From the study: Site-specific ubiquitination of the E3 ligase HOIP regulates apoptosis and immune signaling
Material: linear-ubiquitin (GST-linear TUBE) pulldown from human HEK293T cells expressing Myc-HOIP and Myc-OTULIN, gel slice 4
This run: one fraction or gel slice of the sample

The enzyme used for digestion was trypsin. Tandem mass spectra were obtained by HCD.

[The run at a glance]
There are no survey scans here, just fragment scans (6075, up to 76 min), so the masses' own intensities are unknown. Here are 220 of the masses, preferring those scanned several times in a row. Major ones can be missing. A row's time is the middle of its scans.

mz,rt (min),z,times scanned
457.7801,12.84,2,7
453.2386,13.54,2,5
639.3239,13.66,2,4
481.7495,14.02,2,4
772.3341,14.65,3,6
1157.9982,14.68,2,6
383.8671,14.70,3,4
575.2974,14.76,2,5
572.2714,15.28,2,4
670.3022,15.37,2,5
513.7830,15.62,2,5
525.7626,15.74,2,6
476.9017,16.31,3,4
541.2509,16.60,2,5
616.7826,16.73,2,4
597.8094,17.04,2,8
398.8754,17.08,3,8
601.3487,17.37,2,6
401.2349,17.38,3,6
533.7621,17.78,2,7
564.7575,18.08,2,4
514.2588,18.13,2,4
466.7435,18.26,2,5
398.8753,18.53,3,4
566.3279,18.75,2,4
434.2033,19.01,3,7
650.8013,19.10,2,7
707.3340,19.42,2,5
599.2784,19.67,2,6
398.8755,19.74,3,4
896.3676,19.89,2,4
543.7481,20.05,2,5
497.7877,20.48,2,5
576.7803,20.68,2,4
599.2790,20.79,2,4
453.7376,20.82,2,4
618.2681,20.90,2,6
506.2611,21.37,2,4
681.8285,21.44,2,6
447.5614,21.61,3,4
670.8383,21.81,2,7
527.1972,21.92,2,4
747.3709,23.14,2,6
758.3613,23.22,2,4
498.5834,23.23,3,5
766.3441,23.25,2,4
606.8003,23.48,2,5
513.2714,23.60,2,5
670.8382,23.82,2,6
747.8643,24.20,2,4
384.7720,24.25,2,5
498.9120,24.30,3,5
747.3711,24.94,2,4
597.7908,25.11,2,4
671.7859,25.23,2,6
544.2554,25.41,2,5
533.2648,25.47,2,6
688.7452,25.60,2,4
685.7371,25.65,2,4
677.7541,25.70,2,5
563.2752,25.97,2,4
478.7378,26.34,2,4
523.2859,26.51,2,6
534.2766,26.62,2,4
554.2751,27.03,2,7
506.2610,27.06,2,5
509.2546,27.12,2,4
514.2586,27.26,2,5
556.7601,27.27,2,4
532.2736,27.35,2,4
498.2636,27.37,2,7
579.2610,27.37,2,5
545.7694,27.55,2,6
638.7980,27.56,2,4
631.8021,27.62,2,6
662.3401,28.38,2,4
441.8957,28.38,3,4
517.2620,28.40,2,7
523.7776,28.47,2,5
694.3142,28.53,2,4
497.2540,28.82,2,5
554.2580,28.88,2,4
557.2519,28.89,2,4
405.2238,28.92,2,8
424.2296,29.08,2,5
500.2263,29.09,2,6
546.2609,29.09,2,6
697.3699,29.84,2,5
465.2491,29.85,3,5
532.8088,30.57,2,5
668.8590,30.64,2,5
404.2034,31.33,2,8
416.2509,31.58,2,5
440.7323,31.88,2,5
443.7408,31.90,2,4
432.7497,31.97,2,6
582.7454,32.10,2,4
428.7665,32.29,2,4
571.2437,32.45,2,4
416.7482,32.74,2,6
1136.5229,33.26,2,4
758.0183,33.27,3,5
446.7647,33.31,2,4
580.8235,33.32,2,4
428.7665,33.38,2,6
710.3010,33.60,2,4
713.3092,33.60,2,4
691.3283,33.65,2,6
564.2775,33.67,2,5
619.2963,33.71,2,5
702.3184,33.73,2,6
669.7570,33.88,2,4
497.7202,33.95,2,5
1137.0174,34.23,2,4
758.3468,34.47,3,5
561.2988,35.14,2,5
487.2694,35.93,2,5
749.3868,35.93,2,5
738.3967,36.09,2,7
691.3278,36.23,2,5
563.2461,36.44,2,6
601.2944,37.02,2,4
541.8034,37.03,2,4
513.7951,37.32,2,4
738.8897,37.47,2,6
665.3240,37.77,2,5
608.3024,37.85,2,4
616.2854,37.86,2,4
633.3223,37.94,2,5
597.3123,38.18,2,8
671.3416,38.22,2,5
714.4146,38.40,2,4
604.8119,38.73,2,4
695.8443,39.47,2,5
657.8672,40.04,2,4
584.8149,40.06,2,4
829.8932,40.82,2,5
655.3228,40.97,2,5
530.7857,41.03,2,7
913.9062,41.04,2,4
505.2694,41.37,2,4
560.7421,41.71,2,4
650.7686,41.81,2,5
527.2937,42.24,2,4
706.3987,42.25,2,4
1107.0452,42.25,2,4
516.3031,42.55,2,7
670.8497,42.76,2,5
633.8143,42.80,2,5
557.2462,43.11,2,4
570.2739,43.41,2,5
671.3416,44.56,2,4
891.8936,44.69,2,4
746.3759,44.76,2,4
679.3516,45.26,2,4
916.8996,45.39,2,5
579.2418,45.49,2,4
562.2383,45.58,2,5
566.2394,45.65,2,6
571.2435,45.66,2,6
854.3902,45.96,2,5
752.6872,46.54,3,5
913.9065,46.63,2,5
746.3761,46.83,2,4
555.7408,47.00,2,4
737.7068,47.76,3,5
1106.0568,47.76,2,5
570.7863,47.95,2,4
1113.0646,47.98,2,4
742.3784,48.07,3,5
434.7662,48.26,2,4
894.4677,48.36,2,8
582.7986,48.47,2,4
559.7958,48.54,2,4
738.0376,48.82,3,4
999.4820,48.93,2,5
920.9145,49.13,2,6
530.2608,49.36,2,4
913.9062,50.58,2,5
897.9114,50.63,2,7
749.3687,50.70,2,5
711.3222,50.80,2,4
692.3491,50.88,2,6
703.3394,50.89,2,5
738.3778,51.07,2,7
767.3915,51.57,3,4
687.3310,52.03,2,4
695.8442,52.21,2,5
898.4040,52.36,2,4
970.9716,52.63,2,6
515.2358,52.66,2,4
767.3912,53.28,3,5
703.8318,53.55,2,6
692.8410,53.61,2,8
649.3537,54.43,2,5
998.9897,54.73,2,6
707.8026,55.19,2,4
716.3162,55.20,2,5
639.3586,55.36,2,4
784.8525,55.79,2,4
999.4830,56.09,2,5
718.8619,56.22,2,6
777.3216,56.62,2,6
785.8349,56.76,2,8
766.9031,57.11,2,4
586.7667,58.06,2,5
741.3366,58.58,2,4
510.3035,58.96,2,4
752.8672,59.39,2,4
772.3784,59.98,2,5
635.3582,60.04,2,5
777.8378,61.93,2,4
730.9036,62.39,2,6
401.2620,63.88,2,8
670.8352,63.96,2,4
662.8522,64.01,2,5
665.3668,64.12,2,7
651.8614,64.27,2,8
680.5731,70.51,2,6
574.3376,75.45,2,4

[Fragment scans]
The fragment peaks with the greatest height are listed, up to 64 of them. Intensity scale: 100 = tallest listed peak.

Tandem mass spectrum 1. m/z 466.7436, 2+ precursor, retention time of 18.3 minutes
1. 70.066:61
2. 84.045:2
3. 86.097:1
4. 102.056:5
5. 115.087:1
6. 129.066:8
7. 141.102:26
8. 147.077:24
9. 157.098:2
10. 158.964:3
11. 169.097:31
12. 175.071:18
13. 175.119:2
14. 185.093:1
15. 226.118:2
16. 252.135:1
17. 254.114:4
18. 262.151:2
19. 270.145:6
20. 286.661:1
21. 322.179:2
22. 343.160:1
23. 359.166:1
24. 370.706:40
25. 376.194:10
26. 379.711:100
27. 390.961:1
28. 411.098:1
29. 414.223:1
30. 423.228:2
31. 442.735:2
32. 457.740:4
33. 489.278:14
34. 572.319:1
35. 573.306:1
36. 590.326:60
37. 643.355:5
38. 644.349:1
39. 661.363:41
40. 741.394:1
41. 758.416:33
Matched peaks: [(175.12, "y(1) +R"), (489.28, "y(4) +ADK"), (590.33, "y(5) +T"), (661.36, "y(6) +A"), (758.42, "y(7) +P"), (379.71, "y(7)++"), (423.23, "y(8)++ +S"), (175.07, "b(2) +SS"), (343.16, "b(4) +PA"), (572.32, "y(5)-H2O"), (286.66, "y(5)-H2O++"), (643.36, "y(6)-H2O"), (322.18, "y(6)-H2O++"), (741.39, "y(7)-NH3"), (370.71, "y(7)-H2O++"), (414.22, "y(8)-H2O++"), (254.11, "b(3)-H2O"), (147.08, "a(2)"), (457.74, "parent-H2O++"), (141.10, "internal-PA-CO"), (157.10, "internal-SP-CO"), (169.10, "internal-PA"), (185.09, "internal-SP"), (252.14, "internal-PAT-H2O"), (270.15, "internal-PAT"), (70.07, "imm. P")]
Matches:
  SSPATADKR: 99%

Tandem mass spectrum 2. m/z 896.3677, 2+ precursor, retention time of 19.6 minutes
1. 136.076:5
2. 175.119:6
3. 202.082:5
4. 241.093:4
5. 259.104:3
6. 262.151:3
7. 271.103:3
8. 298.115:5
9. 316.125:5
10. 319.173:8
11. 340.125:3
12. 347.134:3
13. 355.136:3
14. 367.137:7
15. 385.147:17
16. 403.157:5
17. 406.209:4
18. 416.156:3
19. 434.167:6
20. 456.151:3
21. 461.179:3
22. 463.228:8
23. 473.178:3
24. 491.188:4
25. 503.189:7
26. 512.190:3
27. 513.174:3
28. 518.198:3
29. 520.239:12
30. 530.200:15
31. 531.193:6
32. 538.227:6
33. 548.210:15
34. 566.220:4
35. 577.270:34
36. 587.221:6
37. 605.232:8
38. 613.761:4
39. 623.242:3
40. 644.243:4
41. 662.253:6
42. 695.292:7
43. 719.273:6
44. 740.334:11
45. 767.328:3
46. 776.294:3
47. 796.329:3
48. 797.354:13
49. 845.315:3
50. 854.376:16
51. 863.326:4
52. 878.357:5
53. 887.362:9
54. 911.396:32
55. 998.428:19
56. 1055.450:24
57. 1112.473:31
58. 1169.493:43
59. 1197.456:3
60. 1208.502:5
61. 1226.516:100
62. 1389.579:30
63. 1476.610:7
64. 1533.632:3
Matched peaks: [(175.12, "y(1) +R"), (262.15, "y(2) +S"), (319.17, "y(3) +G"), (406.21, "y(4) +S"), (463.23, "y(5) +G"), (577.27, "y(7) +GG"), (740.33, "y(8) +Y"), (797.35, "y(9) +G"), (854.38, "y(10) +G"), (911.40, "y(11) +G"), (998.43, "y(12) +S"), (1055.45, "y(13) +G"), (1112.47, "y(14) +G"), (1169.49, "y(15) +G"), (1226.52, "y(16) +G"), (613.76, "y(16)++"), (1389.58, "y(17) +Y"), (695.29, "y(17)++"), (1476.61, "y(18) +S"), (1533.63, "y(19) +G"), (202.08, "b(3) +GGS"), (259.10, "b(4) +G"), (316.13, "b(5) +G"), (403.16, "b(6) +S"), (566.22, "b(7) +Y"), (623.24, "b(8) +G"), (1208.50, "y(16)-H2O"), (241.09, "b(4)-H2O"), (298.12, "b(5)-H2O"), (385.15, "b(6)-H2O"), (548.21, "b(7)-H2O"), (605.23, "b(8)-H2O"), (662.25, "b(9)-H2O"), (719.27, "b(10)-H2O"), (776.29, "b(11)-H2O"), (863.33, "b(12)-H2O"), (1197.46, "b(16)-H2O"), (538.23, "a(7)"), (887.36, "parent-H2O++"), (136.08, "imm. Y")]
Matches:
  GGSGGSYGGGGSGGGYGGGSGSR: 99%

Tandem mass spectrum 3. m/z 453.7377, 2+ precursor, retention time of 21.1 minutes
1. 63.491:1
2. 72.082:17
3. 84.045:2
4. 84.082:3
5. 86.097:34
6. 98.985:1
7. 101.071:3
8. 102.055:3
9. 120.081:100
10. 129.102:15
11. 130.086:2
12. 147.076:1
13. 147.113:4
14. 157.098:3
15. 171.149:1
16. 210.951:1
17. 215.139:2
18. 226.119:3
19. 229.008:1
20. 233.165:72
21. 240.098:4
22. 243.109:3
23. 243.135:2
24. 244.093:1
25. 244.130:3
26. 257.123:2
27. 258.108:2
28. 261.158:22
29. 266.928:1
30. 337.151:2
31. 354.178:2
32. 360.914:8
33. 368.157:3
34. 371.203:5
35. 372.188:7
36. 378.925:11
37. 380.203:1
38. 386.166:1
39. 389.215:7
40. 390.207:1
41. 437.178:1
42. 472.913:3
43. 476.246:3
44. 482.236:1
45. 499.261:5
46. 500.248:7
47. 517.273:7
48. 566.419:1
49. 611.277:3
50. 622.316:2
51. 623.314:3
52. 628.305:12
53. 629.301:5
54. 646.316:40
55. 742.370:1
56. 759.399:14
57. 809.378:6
Matched peaks: [(147.11, "y(1) +K"), (389.22, "y(3) +QN"), (517.27, "y(4) +Q"), (759.40, "y(6) +LE"), (380.20, "y(6)++"), (261.16, "b(2) +FL"), (646.32, "b(5) +EQQ"), (129.10, "y(1)-H2O"), (130.09, "y(1)-NH3"), (244.13, "y(2)-NH3"), (371.20, "y(3)-H2O"), (499.26, "y(4)-H2O"), (742.37, "y(6)-NH3"), (372.19, "b(3)-H2O"), (500.25, "b(4)-H2O"), (628.31, "b(5)-H2O"), (233.17, "a(2)"), (215.14, "internal-LE-CO"), (240.10, "internal-EQ-H2O"), (243.11, "internal-QN"), (243.14, "internal-LE"), (257.12, "internal-QQ"), (258.11, "internal-EQ"), (368.16, "internal-EQQ-H2O"), (386.17, "internal-EQQ"), (84.05, "imm. E-H2O"), (84.08, "imm. K-NH3"), (86.10, "imm. L/I"), (101.07, "imm. Q"), (102.06, "imm. E"), (120.08, "imm. F")]
Matches:
  FLEQQNK: 99%

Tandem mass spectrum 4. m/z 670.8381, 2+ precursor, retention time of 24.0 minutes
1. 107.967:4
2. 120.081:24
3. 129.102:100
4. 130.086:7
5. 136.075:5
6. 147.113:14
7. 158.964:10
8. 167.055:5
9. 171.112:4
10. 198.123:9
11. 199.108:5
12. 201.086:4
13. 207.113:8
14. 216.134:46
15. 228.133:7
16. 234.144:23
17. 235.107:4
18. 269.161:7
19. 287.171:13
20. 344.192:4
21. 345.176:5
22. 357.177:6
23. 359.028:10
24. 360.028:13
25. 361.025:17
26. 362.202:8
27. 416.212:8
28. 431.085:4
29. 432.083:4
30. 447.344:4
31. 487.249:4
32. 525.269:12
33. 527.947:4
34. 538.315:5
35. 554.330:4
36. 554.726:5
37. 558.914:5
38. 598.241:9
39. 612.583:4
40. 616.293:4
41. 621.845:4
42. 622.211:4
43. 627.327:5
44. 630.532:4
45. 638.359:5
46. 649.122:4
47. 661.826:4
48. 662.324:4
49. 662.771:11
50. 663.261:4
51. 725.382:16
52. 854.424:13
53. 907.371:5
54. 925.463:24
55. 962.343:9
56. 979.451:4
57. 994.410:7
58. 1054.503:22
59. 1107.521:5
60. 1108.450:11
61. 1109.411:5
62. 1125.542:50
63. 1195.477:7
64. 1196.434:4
Matched peaks: [(147.11, "y(1) +K"), (234.14, "y(2) +S"), (362.20, "y(3) +Q"), (525.27, "y(4) +Y"), (725.38, "y(6) +SL"), (854.42, "y(7) +E"), (925.46, "y(8) +A"), (1054.50, "y(9) +E"), (1125.54, "y(10) +A"), (627.33, "y(11)++ +K"), (216.13, "b(2) +SK"), (287.17, "b(3) +A"), (416.21, "b(4) +E"), (487.25, "b(5) +A"), (616.29, "b(6) +E"), (1107.52, "b(10)"), (129.10, "y(1)-H2O"), (130.09, "y(1)-NH3"), (344.19, "y(3)-H2O"), (345.18, "y(3)-NH3"), (198.12, "b(2)-H2O"), (199.11, "b(2)-NH3"), (269.16, "b(3)-H2O"), (661.83, "parent-H2O++"), (662.32, "parent-NH3++"), (201.09, "internal-AE"), (136.08, "imm. Y")]
Matches:
  SKAEAESLYQSK: 99%

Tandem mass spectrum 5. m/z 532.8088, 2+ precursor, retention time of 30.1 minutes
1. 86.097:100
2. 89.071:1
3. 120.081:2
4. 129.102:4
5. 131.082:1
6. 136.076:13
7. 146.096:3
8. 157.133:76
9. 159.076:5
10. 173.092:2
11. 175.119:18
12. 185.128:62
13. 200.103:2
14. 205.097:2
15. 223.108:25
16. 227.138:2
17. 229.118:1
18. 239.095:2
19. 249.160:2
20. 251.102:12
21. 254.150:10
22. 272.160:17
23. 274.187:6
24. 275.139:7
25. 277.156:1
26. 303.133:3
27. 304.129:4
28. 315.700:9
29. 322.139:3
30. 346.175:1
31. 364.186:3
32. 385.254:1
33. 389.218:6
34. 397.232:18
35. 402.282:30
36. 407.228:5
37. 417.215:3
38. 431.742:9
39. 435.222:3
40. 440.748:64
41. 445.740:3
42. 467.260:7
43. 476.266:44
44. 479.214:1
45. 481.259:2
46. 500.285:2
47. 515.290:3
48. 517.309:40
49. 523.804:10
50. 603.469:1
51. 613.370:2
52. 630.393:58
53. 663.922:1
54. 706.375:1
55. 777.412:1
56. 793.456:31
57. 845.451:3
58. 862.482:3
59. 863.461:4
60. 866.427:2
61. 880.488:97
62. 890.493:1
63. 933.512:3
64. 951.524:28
Matched peaks: [(175.12, "y(1) +R"), (274.19, "y(2) +V"), (402.28, "y(3) +K"), (517.31, "y(4) +D"), (630.39, "y(5) +L"), (315.70, "y(5)++"), (793.46, "y(6) +Y"), (397.23, "y(6)++"), (880.49, "y(7) +S"), (440.75, "y(7)++"), (951.52, "y(8) +A"), (476.27, "y(8)++"), (185.13, "b(2) +LA"), (272.16, "b(3) +S"), (435.22, "b(4) +Y"), (890.49, "b(8)"), (385.25, "y(3)-NH3"), (500.29, "y(4)-NH3"), (613.37, "y(5)-NH3"), (862.48, "y(7)-H2O"), (863.46, "y(7)-NH3"), (431.74, "y(7)-H2O++"), (933.51, "y(8)-H2O"), (467.26, "y(8)-H2O++"), (254.15, "b(3)-H2O"), (417.22, "b(4)-H2O"), (157.13, "a(2)"), (407.23, "a(4)"), (523.80, "parent-H2O++"), (131.08, "internal-AS-CO"), (159.08, "internal-AS"), (223.11, "internal-SY-CO"), (229.12, "internal-LD"), (249.16, "internal-YL-CO"), (251.10, "internal-SY"), (277.16, "internal-YL"), (304.13, "internal-ASY-H2O"), (322.14, "internal-ASY"), (346.18, "internal-SYL-H2O"), (364.19, "internal-SYL"), (479.21, "internal-SYLD"), (86.10, "imm. L/I"), (136.08, "imm. Y")]
Matches:
  LASYLDKVR: 99%

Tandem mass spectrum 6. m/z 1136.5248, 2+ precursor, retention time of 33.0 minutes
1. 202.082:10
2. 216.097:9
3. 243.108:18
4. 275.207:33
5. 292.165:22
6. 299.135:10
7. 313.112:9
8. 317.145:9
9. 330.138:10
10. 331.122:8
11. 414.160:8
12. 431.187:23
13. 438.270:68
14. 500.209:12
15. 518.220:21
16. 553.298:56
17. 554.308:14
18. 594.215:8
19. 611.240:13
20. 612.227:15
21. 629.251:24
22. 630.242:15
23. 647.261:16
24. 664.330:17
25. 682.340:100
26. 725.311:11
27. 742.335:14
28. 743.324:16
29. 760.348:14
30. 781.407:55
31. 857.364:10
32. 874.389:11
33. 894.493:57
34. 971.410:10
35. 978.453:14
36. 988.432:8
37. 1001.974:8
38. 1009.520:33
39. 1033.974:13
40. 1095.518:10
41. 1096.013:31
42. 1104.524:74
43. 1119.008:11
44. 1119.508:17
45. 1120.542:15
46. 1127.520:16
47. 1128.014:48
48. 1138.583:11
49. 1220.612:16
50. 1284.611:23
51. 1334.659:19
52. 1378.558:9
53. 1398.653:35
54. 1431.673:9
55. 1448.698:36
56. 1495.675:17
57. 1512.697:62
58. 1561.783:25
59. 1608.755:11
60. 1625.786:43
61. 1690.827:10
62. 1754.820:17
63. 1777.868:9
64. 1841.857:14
Matched peaks: [(275.21, "y(2) +KK"), (438.27, "y(3) +Y"), (553.30, "y(4) +D"), (682.34, "y(5) +E"), (781.41, "y(6) +V"), (894.49, "y(7) +L"), (1009.52, "y(8) +D"), (1284.61, "y(10) +M(ox)Q"), (1398.65, "y(11) +N"), (1512.70, "y(12) +N"), (1625.79, "y(13) +L"), (1754.82, "y(14) +E"), (1841.86, "y(15) +S"), (978.45, "y(16)++ +N"), (317.15, "b(3) +TSQ"), (431.19, "b(4) +N"), (518.22, "b(5) +S"), (647.26, "b(6) +E"), (760.35, "b(7) +L"), (874.39, "b(8) +N"), (988.43, "b(9) +N"), (1378.56, "b(12) +M(ox)QD"), (664.33, "y(5)-H2O"), (1120.54, "y(9)-NH3"), (1220.61, "y(10)-CH4SO"), (1334.66, "y(11)-CH4SO"), (1448.70, "y(12)-CH4SO"), (1495.68, "y(12)-NH3"), (1561.78, "y(13)-CH4SO"), (1608.76, "y(13)-NH3"), (1690.83, "y(14)-CH4SO"), (1777.87, "y(15)-CH4SO"), (1033.97, "y(17)-NH3++"), (299.14, "b(3)-H2O"), (414.16, "b(4)-NH3"), (500.21, "b(5)-H2O"), (629.25, "b(6)-H2O"), (630.24, "b(6)-NH3"), (742.34, "b(7)-H2O"), (743.32, "b(7)-NH3"), (857.36, "b(8)-NH3"), (971.41, "b(9)-NH3"), (1104.52, "parent-CH4SO++"), (1127.52, "parent-H2O++"), (1128.01, "parent-NH3++"), (202.08, "internal-NS"), (216.10, "internal-SQ"), (243.11, "internal-QN"), (292.17, "internal-YK"), (313.11, "internal-NSE-H2O"), (330.14, "internal-SQN"), (331.12, "internal-NSE")]
Matches:
  TSQNSELNNM(ox)QDLVEDYKK: 99%

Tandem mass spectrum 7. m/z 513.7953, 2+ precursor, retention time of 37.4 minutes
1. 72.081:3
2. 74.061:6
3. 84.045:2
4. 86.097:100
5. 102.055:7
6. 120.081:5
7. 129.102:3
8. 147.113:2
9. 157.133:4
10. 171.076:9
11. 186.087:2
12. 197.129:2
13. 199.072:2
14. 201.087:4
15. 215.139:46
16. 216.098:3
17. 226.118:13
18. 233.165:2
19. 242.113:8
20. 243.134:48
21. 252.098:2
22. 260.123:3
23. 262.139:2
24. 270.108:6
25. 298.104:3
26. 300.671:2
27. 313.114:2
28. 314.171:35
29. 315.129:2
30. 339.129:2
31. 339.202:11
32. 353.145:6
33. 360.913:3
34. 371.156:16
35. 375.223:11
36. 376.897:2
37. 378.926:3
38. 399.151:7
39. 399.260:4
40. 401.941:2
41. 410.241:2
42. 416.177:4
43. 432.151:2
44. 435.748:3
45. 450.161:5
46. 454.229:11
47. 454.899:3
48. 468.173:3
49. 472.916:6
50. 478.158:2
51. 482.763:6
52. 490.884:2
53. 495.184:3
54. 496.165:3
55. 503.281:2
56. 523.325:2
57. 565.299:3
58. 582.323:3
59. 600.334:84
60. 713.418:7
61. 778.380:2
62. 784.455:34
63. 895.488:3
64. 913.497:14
Matched peaks: [(147.11, "y(1) +K"), (262.14, "y(2) +D"), (375.22, "y(3) +I"), (503.28, "y(4) +Q"), (600.33, "y(5) +P"), (300.67, "y(5)++"), (713.42, "y(6) +I"), (784.46, "y(7) +A"), (913.50, "y(8) +E"), (243.13, "b(2) +IE"), (314.17, "b(3) +A"), (129.10, "y(1)-H2O"), (582.32, "y(5)-H2O"), (895.49, "y(8)-H2O"), (215.14, "a(2)"), (201.09, "internal-EA"), (226.12, "internal-PQ"), (339.20, "internal-IPQ"), (410.24, "internal-AIPQ"), (454.23, "internal-PQID"), (84.05, "imm. E-H2O"), (86.10, "imm. L/I"), (102.06, "imm. E")]
Matches:
  IEAIPQIDK: 99%

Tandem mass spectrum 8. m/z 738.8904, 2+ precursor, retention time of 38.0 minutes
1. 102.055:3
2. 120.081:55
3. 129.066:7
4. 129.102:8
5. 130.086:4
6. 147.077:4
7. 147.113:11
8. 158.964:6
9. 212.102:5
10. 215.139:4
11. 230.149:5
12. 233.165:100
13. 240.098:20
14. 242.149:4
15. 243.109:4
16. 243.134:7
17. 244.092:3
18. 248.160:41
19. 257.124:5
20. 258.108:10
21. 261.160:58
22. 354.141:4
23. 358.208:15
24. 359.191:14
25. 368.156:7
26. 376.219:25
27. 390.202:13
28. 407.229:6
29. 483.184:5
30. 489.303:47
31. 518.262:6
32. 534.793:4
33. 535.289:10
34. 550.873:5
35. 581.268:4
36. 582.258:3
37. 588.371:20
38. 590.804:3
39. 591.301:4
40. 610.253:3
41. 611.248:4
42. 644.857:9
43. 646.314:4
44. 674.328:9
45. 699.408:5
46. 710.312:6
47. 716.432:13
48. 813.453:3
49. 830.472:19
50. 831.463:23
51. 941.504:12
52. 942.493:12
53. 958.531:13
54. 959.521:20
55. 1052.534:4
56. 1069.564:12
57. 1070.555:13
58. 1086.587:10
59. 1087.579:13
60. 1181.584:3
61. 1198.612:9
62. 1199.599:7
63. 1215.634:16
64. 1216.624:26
Matched peaks: [(147.11, "y(1) +K"), (248.16, "y(2) +T"), (831.46, "y(7)"), (959.52, "y(8) +Q"), (1087.58, "y(9) +Q"), (1216.62, "y(10) +E"), (261.16, "b(2) +FL"), (390.20, "b(3) +E"), (518.26, "b(4) +Q"), (646.31, "b(5) +Q"), (129.10, "y(1)-H2O"), (130.09, "y(1)-NH3"), (230.15, "y(2)-H2O"), (359.19, "y(3)-H2O"), (699.41, "y(6)-H2O"), (813.45, "y(7)-H2O"), (407.23, "y(7)-H2O++"), (941.50, "y(8)-H2O"), (942.49, "y(8)-NH3"), (1069.56, "y(9)-H2O"), (1070.56, "y(9)-NH3"), (535.29, "y(9)-H2O++"), (1198.61, "y(10)-H2O"), (1199.60, "y(10)-NH3"), (233.17, "a(2)"), (215.14, "internal-LE-CO"), (240.10, "internal-EQ-H2O"), (243.11, "internal-QN"), (243.13, "internal-LE"), (257.12, "internal-QQ"), (258.11, "internal-EQ"), (102.06, "imm. E"), (120.08, "imm. F")]
Matches:
  FLEQQNQVLETK: 99%

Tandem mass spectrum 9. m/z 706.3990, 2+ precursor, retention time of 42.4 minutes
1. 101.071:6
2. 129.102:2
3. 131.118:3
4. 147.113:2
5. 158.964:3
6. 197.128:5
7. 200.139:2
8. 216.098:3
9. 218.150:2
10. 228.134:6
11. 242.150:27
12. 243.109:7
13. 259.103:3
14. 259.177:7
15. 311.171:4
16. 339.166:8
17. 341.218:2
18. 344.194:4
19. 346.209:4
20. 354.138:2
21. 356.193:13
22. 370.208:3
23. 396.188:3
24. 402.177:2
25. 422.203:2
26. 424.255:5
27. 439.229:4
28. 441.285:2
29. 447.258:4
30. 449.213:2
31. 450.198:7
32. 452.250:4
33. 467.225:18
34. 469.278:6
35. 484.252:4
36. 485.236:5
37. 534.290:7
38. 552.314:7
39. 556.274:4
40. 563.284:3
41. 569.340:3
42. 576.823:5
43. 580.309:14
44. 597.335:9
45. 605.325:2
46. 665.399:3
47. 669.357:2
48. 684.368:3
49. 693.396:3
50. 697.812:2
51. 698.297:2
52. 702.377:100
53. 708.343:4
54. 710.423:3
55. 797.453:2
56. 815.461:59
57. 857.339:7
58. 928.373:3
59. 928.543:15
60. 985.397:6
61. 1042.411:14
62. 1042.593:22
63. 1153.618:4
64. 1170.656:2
Matched peaks: [(147.11, "y(1) +K"), (218.15, "y(2) +A"), (346.21, "y(4) +GA"), (447.26, "y(5) +T"), (534.29, "y(6) +S"), (605.33, "y(7) +A"), (702.38, "y(8) +P"), (815.46, "y(9) +I"), (928.54, "y(10) +I"), (1042.59, "y(11) +N"), (1170.66, "y(12) +Q"), (242.15, "b(3) +GAL"), (370.21, "b(4) +Q"), (484.25, "b(5) +N"), (597.34, "b(6) +I"), (710.42, "b(7) +I"), (129.10, "y(1)-H2O"), (200.14, "y(2)-H2O"), (684.37, "y(8)-H2O"), (797.45, "y(9)-H2O"), (1153.62, "y(12)-NH3"), (576.82, "y(12)-H2O++"), (467.23, "b(5)-NH3"), (580.31, "b(6)-NH3"), (693.40, "b(7)-NH3"), (101.07, "a(2)"), (569.34, "a(6)"), (228.13, "internal-NI"), (243.11, "internal-QN"), (341.22, "internal-NII"), (356.19, "internal-LQN"), (469.28, "internal-LQNI"), (485.24, "internal-PASTGA")]
Matches:
  GALQNIIPASTGAAK: 99%

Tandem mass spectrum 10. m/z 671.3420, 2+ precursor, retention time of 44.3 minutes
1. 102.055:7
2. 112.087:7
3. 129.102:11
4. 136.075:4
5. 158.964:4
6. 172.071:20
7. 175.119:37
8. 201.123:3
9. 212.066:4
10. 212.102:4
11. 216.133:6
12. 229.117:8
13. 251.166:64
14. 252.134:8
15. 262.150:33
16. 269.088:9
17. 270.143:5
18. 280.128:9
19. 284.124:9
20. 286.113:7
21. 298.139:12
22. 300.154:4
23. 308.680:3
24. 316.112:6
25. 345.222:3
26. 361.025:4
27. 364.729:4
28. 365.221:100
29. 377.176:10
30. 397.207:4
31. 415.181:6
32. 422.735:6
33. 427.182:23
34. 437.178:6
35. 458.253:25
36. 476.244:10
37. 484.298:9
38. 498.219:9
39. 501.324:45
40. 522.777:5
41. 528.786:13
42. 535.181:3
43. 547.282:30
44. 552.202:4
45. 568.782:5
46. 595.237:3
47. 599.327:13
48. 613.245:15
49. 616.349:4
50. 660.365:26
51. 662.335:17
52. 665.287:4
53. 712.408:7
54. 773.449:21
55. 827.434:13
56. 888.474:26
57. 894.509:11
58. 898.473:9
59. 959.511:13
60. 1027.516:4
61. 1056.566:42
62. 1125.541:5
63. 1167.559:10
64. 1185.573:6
Matched peaks: [(175.12, "y(1) +R"), (262.15, "y(2) +S"), (377.18, "y(3) +D"), (476.24, "y(4) +V"), (547.28, "y(5) +A"), (660.37, "y(6) +L"), (773.45, "y(7) +L"), (888.47, "y(8) +D"), (959.51, "y(9) +A"), (1056.57, "y(10) +P"), (528.79, "y(10)++"), (172.07, "b(2) +GN"), (286.11, "b(3) +N"), (1167.56, "b(12)"), (269.09, "b(3)-NH3"), (437.18, "b(5)-NH3"), (552.20, "b(6)-NH3"), (665.29, "b(7)-NH3"), (662.34, "parent-H2O++"), (284.12, "internal-PAD"), (300.15, "internal-ADL"), (397.21, "internal-PADL"), (112.09, "imm. R-NH3")]
Matches:
  GNNPADLLAVDSR: 99%

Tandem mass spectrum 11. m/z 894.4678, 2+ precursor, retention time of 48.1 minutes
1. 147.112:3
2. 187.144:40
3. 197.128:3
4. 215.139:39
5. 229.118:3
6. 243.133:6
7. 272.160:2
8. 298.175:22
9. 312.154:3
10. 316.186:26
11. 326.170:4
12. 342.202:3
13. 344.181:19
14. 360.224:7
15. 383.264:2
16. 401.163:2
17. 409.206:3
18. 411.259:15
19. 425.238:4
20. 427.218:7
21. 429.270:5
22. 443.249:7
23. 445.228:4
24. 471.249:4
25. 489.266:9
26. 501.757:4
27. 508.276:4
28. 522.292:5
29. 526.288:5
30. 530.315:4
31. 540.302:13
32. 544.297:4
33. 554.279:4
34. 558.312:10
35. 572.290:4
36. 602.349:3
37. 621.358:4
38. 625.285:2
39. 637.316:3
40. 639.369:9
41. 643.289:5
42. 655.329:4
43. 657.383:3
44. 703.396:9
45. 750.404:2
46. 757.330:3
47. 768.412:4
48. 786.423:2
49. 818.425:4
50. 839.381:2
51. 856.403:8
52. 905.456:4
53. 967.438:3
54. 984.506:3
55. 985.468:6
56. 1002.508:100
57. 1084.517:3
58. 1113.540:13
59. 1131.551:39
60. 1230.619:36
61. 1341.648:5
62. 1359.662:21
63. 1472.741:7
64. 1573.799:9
Matched peaks: [(147.11, "y(1) +K"), (360.22, "y(3) +NV"), (489.27, "y(4) +E"), (602.35, "y(5) +I"), (703.40, "y(6) +T"), (818.43, "y(7) +D"), (905.46, "y(8) +S"), (1002.51, "y(9) +P"), (501.76, "y(9)++"), (1131.55, "y(10) +E"), (1230.62, "y(11) +V"), (1359.66, "y(12) +E"), (1472.74, "y(13) +L"), (1573.80, "y(14) +T"), (215.14, "b(2) +TI"), (316.19, "b(3) +T"), (429.27, "b(4) +L"), (558.31, "b(5) +E"), (657.38, "b(6) +V"), (786.42, "b(7) +E"), (984.51, "y(9)-H2O"), (1113.54, "y(10)-H2O"), (1341.65, "y(12)-H2O"), (197.13, "b(2)-H2O"), (298.18, "b(3)-H2O"), (411.26, "b(4)-H2O"), (540.30, "b(5)-H2O"), (639.37, "b(6)-H2O"), (768.41, "b(7)-H2O"), (187.14, "a(2)"), (530.32, "a(5)"), (229.12, "internal-EV"), (243.13, "internal-LE"), (326.17, "internal-VEP"), (342.20, "internal-LEV"), (344.18, "internal-TLE"), (443.25, "internal-TLEV"), (643.29, "internal-PSDTIE")]
Matches:
  TITLEVEPSDTIENVK: 99%

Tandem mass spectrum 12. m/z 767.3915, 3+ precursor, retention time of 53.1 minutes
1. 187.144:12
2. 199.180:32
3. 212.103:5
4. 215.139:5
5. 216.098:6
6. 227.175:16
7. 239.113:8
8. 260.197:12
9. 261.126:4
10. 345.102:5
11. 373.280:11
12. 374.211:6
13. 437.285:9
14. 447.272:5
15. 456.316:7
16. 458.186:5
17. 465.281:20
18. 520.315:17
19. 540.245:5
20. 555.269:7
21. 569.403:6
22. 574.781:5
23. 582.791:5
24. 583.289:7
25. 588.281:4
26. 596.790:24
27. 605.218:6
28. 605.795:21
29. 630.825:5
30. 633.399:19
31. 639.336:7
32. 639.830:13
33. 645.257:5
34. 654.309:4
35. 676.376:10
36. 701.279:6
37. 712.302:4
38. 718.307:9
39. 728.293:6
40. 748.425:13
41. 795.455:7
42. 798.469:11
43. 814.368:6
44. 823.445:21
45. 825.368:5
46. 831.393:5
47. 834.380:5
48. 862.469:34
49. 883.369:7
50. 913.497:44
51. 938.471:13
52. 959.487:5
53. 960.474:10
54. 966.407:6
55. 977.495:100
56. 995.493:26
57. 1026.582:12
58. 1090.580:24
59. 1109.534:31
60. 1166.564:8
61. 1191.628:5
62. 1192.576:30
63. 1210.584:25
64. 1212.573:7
Matched peaks: [(260.20, "y(2) +IK"), (373.28, "y(3) +L"), (187.14, "y(3)++"), (520.32, "y(4) +M(ox)"), (633.40, "y(5) +I"), (748.43, "y(6) +D"), (862.47, "y(7) +N"), (977.50, "y(8) +D"), (1090.58, "y(9) +L"), (1191.63, "y(10) +T"), (227.18, "b(2) +II"), (465.28, "b(4) +TH"), (676.38, "b(6) +PN"), (823.45, "b(7) +F"), (938.47, "b(8) +N(deam)"), (995.49, "b(9) +G"), (1109.53, "b(10) +N"), (555.27, "b(10)++"), (1210.58, "b(11) +T"), (605.80, "b(11)++"), (834.38, "b(15)++"), (456.32, "y(4)-CH4SO"), (569.40, "y(5)-CH4SO"), (798.47, "y(7)-CH4SO"), (913.50, "y(8)-CH4SO"), (959.49, "y(8)-H2O"), (960.47, "y(8)-NH3"), (1026.58, "y(9)-CH4SO"), (447.27, "b(4)-H2O"), (1192.58, "b(11)-H2O"), (596.79, "b(11)-H2O++"), (199.18, "a(2)"), (437.29, "a(4)"), (795.46, "a(7)"), (212.10, "internal-PN"), (215.14, "internal-IT"), (216.10, "internal-NT"), (239.11, "internal-TH"), (261.13, "internal-IM(ox)"), (345.10, "internal-DND"), (374.21, "internal-IM(ox)L"), (458.19, "internal-LDND"), (645.26, "internal-PNFN(deam)GN")]
Matches:
  IITHPNFN(deam)GNTLDNDIM(ox)LIK: 99%

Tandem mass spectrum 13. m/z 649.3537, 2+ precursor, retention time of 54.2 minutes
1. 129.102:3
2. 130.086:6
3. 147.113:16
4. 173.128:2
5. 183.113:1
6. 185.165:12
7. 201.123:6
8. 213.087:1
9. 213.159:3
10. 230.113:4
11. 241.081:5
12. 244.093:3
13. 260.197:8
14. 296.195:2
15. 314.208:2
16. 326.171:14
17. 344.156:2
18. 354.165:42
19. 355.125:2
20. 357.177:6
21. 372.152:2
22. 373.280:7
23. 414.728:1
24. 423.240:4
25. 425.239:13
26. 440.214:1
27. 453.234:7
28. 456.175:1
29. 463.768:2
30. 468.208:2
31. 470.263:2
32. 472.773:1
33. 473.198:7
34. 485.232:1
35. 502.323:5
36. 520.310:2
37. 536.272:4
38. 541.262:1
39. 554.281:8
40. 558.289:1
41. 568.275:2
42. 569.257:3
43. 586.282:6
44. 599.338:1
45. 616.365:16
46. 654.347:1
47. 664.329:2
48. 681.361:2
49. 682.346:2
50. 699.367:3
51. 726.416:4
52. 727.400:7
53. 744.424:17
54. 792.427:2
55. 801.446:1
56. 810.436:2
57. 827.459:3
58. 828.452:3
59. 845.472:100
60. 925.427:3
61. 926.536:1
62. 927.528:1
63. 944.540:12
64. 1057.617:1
Matched peaks: [(147.11, "y(1) +K"), (260.20, "y(2) +L"), (373.28, "y(3) +L"), (502.32, "y(4) +E"), (616.37, "y(5) +N"), (744.42, "y(6) +Q"), (845.47, "y(7) +T"), (423.24, "y(7)++"), (944.54, "y(8) +V"), (472.77, "y(8)++"), (1057.62, "y(9) +L"), (241.08, "b(2) +(pyro)-QE"), (354.17, "b(3) +L"), (453.23, "b(4) +V"), (554.28, "b(5) +T"), (682.35, "b(6) +Q"), (925.43, "b(8) +NE"), (129.10, "y(1)-H2O"), (130.09, "y(1)-NH3"), (599.34, "y(5)-NH3"), (726.42, "y(6)-H2O"), (727.40, "y(6)-NH3"), (827.46, "y(7)-H2O"), (828.45, "y(7)-NH3"), (414.73, "y(7)-NH3++"), (926.54, "y(8)-H2O"), (463.77, "y(8)-H2O++"), (520.31, "y(9)-H2O++"), (536.27, "b(5)-H2O"), (664.33, "b(6)-H2O"), (213.09, "a(2)"), (326.17, "a(3)"), (425.24, "a(4)"), (654.35, "a(6)"), (173.13, "internal-VT-CO"), (183.11, "internal-VT-H2O"), (185.17, "internal-LV-CO"), (201.12, "internal-VT"), (213.16, "internal-LV"), (230.11, "internal-TQ"), (244.09, "internal-NE"), (296.20, "internal-LVT-H2O"), (314.21, "internal-LVT"), (344.16, "internal-TQN"), (357.18, "internal-NEL"), (372.15, "internal-QNE"), (470.26, "internal-NELL"), (473.20, "internal-TQNE"), (485.23, "internal-QNEL")]
Matches:
  (pyro)-QELVTQNELLK: 99%

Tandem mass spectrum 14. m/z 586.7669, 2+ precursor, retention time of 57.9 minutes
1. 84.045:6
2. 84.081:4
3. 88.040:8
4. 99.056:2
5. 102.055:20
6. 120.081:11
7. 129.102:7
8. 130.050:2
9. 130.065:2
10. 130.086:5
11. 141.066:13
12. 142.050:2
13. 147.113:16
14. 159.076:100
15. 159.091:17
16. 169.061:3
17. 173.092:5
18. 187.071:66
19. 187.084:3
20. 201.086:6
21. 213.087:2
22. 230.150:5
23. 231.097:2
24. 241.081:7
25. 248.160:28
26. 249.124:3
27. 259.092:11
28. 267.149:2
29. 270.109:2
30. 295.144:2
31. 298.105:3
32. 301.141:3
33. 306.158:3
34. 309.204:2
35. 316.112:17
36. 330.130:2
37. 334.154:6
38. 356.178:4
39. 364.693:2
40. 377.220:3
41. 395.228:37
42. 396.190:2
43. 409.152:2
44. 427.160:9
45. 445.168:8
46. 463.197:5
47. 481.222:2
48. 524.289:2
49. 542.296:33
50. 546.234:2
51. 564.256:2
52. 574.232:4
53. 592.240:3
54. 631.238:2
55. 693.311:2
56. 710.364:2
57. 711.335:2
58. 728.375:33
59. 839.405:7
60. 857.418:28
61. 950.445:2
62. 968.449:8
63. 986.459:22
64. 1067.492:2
Matched peaks: [(147.11, "y(1) +K"), (248.16, "y(2) +T"), (395.23, "y(3) +F"), (542.30, "y(4) +F"), (728.38, "y(5) +W"), (364.69, "y(5)++"), (857.42, "y(6) +E"), (986.46, "y(7) +E"), (187.07, "b(2) +DA"), (316.11, "b(3) +E"), (631.24, "b(5) +EW"), (129.10, "y(1)-H2O"), (130.09, "y(1)-NH3"), (230.15, "y(2)-H2O"), (377.22, "y(3)-H2O"), (524.29, "y(4)-H2O"), (710.36, "y(5)-H2O"), (356.18, "y(5)-NH3++"), (839.41, "y(6)-H2O"), (968.45, "y(7)-H2O"), (169.06, "b(2)-H2O"), (298.11, "b(3)-H2O"), (88.04, "a(1)"), (159.08, "a(2)"), (173.09, "internal-AE-CO"), (201.09, "internal-AE"), (231.10, "internal-EE-CO"), (241.08, "internal-EE-H2O"), (249.12, "internal-FT"), (259.09, "internal-EE"), (267.15, "internal-FF-CO"), (295.14, "internal-FF"), (306.16, "internal-WF-CO"), (330.13, "internal-AEE"), (334.15, "internal-WF"), (396.19, "internal-FFT"), (427.16, "internal-EEW-H2O"), (445.17, "internal-EEW"), (463.20, "internal-EWF"), (481.22, "internal-WFF"), (592.24, "internal-EEWF"), (84.05, "imm. E-H2O"), (84.08, "imm. K-NH3"), (102.06, "imm. E"), (120.08, "imm. F"), (159.09, "imm. W")]
Matches:
  DAEEWFFTK: 99%

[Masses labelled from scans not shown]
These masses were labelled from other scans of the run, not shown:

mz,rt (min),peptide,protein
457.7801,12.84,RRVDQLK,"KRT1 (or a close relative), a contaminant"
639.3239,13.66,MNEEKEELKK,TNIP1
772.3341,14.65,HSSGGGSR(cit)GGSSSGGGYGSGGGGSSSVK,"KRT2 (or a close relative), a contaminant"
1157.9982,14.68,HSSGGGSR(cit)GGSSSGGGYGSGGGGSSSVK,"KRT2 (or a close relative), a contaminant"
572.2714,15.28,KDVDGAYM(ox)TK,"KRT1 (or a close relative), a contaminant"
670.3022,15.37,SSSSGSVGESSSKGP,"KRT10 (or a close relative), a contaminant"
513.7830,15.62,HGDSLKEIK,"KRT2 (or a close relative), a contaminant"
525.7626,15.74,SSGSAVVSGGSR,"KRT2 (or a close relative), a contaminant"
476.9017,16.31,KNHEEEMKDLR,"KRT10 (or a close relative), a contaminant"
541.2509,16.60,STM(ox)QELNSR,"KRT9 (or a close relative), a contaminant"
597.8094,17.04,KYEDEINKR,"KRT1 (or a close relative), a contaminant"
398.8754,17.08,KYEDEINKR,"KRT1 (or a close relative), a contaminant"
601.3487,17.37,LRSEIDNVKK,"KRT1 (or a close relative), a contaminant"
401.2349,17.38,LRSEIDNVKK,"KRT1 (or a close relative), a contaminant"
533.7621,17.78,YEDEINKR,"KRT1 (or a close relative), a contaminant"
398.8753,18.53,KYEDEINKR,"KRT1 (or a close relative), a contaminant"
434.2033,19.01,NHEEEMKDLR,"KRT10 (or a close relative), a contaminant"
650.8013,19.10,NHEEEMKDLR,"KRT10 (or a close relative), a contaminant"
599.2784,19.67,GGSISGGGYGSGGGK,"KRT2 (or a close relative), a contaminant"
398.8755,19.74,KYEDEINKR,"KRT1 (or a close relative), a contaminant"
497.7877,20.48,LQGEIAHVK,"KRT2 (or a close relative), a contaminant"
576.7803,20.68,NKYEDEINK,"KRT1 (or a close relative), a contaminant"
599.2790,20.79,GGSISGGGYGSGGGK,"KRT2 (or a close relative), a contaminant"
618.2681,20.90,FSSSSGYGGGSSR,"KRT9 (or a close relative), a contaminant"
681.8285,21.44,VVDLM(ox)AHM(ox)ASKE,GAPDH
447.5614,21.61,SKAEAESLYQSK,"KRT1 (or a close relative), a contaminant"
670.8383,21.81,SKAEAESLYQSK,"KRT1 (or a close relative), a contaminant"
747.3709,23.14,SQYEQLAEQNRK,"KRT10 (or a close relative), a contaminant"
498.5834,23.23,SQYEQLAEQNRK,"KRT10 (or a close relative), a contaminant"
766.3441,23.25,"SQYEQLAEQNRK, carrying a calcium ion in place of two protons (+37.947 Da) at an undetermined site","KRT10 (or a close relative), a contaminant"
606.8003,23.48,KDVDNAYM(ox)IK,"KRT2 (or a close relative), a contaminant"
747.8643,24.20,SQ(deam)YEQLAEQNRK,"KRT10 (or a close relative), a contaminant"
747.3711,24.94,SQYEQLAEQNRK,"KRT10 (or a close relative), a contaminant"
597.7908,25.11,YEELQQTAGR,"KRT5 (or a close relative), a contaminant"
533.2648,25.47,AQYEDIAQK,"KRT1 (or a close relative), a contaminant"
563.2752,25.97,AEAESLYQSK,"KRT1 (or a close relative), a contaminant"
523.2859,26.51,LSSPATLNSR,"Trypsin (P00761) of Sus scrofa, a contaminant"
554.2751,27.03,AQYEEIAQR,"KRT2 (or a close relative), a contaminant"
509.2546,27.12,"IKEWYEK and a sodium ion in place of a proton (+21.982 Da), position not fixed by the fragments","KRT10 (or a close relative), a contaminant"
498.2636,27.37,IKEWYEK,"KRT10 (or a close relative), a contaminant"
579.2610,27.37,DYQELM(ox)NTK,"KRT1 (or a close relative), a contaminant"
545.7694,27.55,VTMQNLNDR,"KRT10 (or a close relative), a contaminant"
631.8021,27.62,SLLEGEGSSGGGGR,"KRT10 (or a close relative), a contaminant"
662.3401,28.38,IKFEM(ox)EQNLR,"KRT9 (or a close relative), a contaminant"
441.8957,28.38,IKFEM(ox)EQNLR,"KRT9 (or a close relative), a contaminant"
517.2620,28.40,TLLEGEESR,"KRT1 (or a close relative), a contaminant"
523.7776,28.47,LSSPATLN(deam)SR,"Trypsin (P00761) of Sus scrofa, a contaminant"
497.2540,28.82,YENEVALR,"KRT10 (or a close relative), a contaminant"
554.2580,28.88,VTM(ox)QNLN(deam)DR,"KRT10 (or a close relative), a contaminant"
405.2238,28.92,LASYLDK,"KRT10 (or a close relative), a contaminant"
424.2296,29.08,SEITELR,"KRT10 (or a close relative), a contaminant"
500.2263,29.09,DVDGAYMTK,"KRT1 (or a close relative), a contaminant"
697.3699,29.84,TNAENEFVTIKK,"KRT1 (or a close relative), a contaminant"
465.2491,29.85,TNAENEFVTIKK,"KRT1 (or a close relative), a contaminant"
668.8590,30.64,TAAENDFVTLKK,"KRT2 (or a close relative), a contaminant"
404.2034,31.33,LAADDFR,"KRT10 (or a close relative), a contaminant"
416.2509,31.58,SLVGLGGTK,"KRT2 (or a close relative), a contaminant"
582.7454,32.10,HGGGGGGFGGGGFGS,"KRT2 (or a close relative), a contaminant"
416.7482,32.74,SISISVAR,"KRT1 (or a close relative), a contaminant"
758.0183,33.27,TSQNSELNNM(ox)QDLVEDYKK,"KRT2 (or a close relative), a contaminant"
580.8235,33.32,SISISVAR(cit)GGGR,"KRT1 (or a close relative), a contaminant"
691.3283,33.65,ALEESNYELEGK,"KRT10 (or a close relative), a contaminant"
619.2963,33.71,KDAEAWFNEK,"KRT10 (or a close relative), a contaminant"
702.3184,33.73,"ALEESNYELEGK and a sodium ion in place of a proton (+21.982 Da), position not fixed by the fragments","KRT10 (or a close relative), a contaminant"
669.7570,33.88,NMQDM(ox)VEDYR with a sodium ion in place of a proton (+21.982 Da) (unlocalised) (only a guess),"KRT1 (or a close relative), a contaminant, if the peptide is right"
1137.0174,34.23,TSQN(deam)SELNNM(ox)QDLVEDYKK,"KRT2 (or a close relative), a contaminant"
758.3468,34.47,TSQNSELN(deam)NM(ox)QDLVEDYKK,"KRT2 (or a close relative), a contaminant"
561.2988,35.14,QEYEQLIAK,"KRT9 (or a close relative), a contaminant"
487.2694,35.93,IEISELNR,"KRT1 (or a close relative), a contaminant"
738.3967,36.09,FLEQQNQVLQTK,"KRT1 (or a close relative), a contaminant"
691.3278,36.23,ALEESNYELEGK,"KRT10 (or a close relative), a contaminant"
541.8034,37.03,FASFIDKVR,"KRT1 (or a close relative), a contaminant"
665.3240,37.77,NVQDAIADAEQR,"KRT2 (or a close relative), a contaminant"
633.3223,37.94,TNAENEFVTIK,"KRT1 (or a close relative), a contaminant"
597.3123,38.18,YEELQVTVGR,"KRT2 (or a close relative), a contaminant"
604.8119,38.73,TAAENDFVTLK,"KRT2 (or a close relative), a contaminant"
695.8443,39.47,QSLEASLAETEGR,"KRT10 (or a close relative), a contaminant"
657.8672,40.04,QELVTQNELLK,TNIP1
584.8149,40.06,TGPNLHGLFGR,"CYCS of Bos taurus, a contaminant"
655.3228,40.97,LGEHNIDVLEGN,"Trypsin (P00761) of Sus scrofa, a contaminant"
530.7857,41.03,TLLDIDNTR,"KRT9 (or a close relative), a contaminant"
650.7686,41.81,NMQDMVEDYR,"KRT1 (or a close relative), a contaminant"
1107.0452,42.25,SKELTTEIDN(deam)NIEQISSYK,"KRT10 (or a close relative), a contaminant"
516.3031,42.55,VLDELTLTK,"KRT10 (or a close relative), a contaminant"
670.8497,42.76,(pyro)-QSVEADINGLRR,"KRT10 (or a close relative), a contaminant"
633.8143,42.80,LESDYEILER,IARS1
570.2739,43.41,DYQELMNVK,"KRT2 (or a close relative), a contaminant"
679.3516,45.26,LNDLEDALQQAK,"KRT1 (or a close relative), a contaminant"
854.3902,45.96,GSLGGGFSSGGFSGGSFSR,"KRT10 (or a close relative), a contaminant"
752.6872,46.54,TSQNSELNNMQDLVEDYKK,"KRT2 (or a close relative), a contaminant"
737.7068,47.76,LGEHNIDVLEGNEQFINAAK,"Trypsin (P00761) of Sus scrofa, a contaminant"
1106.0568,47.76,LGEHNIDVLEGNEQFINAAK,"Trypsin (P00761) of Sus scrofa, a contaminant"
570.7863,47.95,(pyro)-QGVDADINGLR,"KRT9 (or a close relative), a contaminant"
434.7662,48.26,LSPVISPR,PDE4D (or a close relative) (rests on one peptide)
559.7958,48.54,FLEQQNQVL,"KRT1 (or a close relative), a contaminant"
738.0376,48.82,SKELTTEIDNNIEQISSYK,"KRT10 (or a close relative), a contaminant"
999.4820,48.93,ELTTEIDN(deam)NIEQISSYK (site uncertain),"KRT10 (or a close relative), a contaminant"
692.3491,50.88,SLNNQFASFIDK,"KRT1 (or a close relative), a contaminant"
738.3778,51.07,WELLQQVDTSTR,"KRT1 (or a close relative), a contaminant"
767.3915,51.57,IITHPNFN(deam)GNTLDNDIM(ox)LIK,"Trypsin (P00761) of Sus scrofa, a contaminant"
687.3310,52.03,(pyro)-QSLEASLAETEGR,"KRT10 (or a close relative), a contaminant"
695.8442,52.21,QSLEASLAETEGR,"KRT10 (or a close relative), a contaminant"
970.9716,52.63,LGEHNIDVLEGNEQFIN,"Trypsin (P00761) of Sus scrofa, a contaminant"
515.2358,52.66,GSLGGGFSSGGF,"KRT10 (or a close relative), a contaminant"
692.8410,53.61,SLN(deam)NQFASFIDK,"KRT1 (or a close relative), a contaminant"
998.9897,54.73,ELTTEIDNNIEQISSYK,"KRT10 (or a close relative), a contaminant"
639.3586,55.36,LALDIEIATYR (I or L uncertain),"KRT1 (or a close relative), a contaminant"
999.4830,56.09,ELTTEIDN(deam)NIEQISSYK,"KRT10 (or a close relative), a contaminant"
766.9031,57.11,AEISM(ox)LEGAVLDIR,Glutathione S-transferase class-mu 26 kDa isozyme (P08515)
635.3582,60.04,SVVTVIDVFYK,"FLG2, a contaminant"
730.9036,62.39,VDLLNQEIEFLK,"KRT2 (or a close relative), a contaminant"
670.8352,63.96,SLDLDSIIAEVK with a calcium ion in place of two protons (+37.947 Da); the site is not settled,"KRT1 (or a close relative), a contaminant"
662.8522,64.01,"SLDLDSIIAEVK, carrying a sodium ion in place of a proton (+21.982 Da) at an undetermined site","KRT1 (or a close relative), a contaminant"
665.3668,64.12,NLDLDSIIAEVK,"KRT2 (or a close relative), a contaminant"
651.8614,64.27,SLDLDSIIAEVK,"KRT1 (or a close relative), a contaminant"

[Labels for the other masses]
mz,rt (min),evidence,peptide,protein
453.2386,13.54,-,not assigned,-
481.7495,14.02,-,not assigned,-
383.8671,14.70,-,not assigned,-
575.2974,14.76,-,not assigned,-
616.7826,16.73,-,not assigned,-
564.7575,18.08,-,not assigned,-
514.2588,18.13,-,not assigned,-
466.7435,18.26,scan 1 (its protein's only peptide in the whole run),SSPATADKR,SHROOM3 (rests on one peptide)
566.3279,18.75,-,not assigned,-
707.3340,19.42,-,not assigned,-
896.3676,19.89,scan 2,GGSGGSYGGGGSGGGYGGGSGSR,"KRT9 (or a close relative), a contaminant"
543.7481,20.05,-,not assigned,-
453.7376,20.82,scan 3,FLEQQNK,"KRT5 (or a close relative), a contaminant"
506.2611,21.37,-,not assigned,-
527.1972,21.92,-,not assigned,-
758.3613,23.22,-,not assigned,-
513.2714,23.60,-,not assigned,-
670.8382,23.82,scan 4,SKAEAESLYQSK,"KRT1 (or a close relative), a contaminant"
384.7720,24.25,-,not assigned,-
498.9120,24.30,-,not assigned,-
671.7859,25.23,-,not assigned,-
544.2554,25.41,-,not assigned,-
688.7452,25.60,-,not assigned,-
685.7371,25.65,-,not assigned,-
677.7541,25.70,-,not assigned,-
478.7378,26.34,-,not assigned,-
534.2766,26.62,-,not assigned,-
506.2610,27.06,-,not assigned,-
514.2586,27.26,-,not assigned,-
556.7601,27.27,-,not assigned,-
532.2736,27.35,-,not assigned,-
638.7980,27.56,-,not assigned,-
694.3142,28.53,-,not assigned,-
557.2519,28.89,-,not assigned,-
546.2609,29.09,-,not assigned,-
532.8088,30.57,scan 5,LASYLDKVR,"KRT10 (or a close relative), a contaminant"
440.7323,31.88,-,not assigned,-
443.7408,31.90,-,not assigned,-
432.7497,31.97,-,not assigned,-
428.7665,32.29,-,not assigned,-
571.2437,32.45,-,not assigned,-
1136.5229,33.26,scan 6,TSQNSELNNM(ox)QDLVEDYKK,"KRT2 (or a close relative), a contaminant"
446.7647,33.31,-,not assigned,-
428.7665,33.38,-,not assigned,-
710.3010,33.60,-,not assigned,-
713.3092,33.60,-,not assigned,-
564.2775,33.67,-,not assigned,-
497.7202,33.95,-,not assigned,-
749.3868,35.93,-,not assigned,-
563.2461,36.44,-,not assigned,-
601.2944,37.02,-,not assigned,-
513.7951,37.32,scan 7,IEAIPQIDK,Glutathione S-transferase class-mu 26 kDa isozyme (P08515)
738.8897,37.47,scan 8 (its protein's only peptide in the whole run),FLEQQNQVLETK,"KRT73 (or a close relative), a contaminant (rests on one peptide)"
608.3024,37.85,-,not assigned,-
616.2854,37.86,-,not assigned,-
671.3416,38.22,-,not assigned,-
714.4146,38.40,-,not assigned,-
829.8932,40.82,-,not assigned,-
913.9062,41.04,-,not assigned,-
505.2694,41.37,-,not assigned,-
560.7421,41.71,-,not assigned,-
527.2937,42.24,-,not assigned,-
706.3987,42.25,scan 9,GALQNIIPASTGAAK,GAPDH
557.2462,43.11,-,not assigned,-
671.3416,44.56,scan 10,GNNPADLLAVDSR,"DSG1, a contaminant"
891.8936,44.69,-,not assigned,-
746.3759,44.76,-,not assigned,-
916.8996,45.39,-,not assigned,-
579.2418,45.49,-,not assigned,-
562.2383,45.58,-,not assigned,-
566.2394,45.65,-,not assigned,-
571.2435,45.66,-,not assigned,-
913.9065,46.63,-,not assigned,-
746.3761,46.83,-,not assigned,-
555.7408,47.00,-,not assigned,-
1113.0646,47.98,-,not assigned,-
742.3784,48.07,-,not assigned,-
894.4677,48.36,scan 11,TITLEVEPSDTIENVK,UBC (or a close relative)
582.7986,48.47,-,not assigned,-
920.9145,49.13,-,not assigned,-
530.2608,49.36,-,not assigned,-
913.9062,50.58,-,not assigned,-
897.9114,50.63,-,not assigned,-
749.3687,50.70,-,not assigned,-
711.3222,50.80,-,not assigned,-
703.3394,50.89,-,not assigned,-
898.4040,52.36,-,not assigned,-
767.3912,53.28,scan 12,IITHPNFN(deam)GNTLDNDIM(ox)LIK,"Trypsin (P00761) of Sus scrofa, a contaminant"
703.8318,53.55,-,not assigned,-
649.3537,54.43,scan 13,(pyro)-QELVTQNELLK,TNIP1
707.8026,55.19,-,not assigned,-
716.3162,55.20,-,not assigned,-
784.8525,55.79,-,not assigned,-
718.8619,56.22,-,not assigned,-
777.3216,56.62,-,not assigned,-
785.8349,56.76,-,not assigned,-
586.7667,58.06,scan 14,DAEEWFFTK,"KRT14 (or a close relative), a contaminant"
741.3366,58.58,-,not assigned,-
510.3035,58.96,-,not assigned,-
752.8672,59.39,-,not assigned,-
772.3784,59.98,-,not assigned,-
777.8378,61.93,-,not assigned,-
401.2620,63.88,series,"probably a PEG-type polymer or detergent, one of a series 44.026 Da apart in neutral mass",-
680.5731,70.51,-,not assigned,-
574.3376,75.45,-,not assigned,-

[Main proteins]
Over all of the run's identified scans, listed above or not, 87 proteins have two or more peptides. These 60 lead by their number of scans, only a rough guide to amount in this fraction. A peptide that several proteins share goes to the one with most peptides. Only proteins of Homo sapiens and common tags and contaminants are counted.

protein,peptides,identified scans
"Keratin, type II cytoskeletal 1 (KRT1, P04264), a common contaminant",67,558
"Keratin, type I cytoskeletal 10 (KRT10, P13645), a common contaminant",63,515
"Keratin, type II cytoskeletal 2 epidermal (KRT2, P35908), a common contaminant",69,431
"Trypsin (P00761, Sus scrofa), a common contaminant",20,235
"Keratin, type I cytoskeletal 9 (KRT9, P35527), a common contaminant",26,119
"Keratin, type II cytoskeletal 5 (KRT5, P13647), a common contaminant",32,96
"Keratin, type II cytoskeletal 1b (KRT77, Q7Z794), a common contaminant",19,56
"Polyubiquitin-C (UBC, P0CG48) (or a close relative)",5,49
"Keratin, type I cytoskeletal 14 (KRT14, P02533), a common contaminant",11,37
"TNFAIP3-interacting protein 1 (TNIP1, Q15025)",4,37
"Desmoglein-1 (DSG1, Q02413), a common contaminant",18,36
"Keratin, type I cytoskeletal 16 (KRT16, P08779), a common contaminant",20,34
"Caspase-14 (CASP14, P31944), a common contaminant",11,30
"E3 ubiquitin-protein ligase RNF31 (RNF31, Q96EP0)",19,29
"Keratin, type II cytoskeletal 78 (KRT78, Q8N1N4), a common contaminant",18,29
"Glutathione S-transferase class-mu 26 kDa isozyme (P08515, Schistosoma japonicum)",9,28
"Isoleucine--tRNA ligase, cytoplasmic (IARS1, P41252)",15,23
"Glyceraldehyde-3-phosphate dehydrogenase (GAPDH, P04406)",11,23
"Filaggrin-2 (FLG2, Q5D862), a common contaminant",10,23
"Bleomycin hydrolase (BLMH, Q13867)",15,22
"Desmoplakin (DSP, P15924)",18,21
"Keratin, type II cytoskeletal 80 (KRT80, Q6KB66), a common contaminant",16,20
"Desmocollin-1 (DSC1, Q08554), a common contaminant",10,19
"Hornerin (HRNR, Q86YZ3), a common contaminant",8,19
"Keratin, type I cytoskeletal 17 (KRT17, Q04695), a common contaminant",7,17
"Keratinocyte proline-rich protein (KPRP, Q5T749), a common contaminant",7,17
"Keratin, type II cytoskeletal 6B (KRT6B, P04259), a common contaminant",10,15
"Arginase-1 (ARG1, P05089)",10,15
"Suprabasin (SBSN, Q6UWP8)",8,15
"ATP-dependent RNA helicase A (DHX9, Q08211)",12,14
"Phosphoribosylformylglycinamidine synthase (PFAS, O15067)",11,13
"Cytochrome c (CYCS, P62894, Bos taurus), a common contaminant",6,13
"Protein-glutamine gamma-glutamyltransferase E (TGM3, Q08188)",10,12
"Catalase (CAT, P04040)",10,12
"Histidine ammonia-lyase (HAL, P42357)",9,12
"Annexin A2 (ANXA2, P07355)",9,12
"Cystatin-A (CSTA, P01040)",6,11
"Leucine-rich PPR motif-containing protein, mitochondrial (LRPPRC, P42704)",10,10
"Thioredoxin (TXN, P10599)",5,10
"Gasdermin-A (GSDMA, Q96QA5)",5,10
"Valine--tRNA ligase (VARS1, P26640)",9,9
"FACT complex subunit SPT16 (SUPT16H, Q9Y5B9)",7,8
"Protein-glutamine gamma-glutamyltransferase K (TGM1, P22735)",7,8
"Filaggrin (FLG, P20930), a common contaminant",5,8
"Keratin, type II cytoskeletal 6A (KRT6A, P02538), a common contaminant",4,7
"Cathepsin D (CTSD, P07339)",6,6
"Structural maintenance of chromosomes protein 3 (SMC3, Q9UQE7)",6,6
"Albumin (ALB, P02769, Bos taurus), a common contaminant",6,6
"Corneodesmosin (CDSN, Q15517), a common contaminant",3,6
"Serine protease 1 (PRSS1, P07477)",2,6
"Unconventional myosin-VI (MYO6, Q9UM54)",4,4
"Structural maintenance of chromosomes protein 1A (SMC1A, Q14683)",4,4
"Loricrin (LORICRIN, P23490)",3,4
"Triosephosphate isomerase (TPI1, P60174)",3,4
"Carboxypeptidase A4 (CPA4, Q9UI42)",3,4
"Alpha-enolase (ENO1, P06733)",3,4
"Protein KPLCE (KPLCE, Q5T750)",3,4
"Dermcidin (DCD, P81605), a common contaminant",2,4
"Actin, cytoplasmic 2 (ACTG1, P63261) (or a close relative)",3,3
"Keratin, type I cytoskeletal 23 (KRT23, Q9C075), a common contaminant",3,3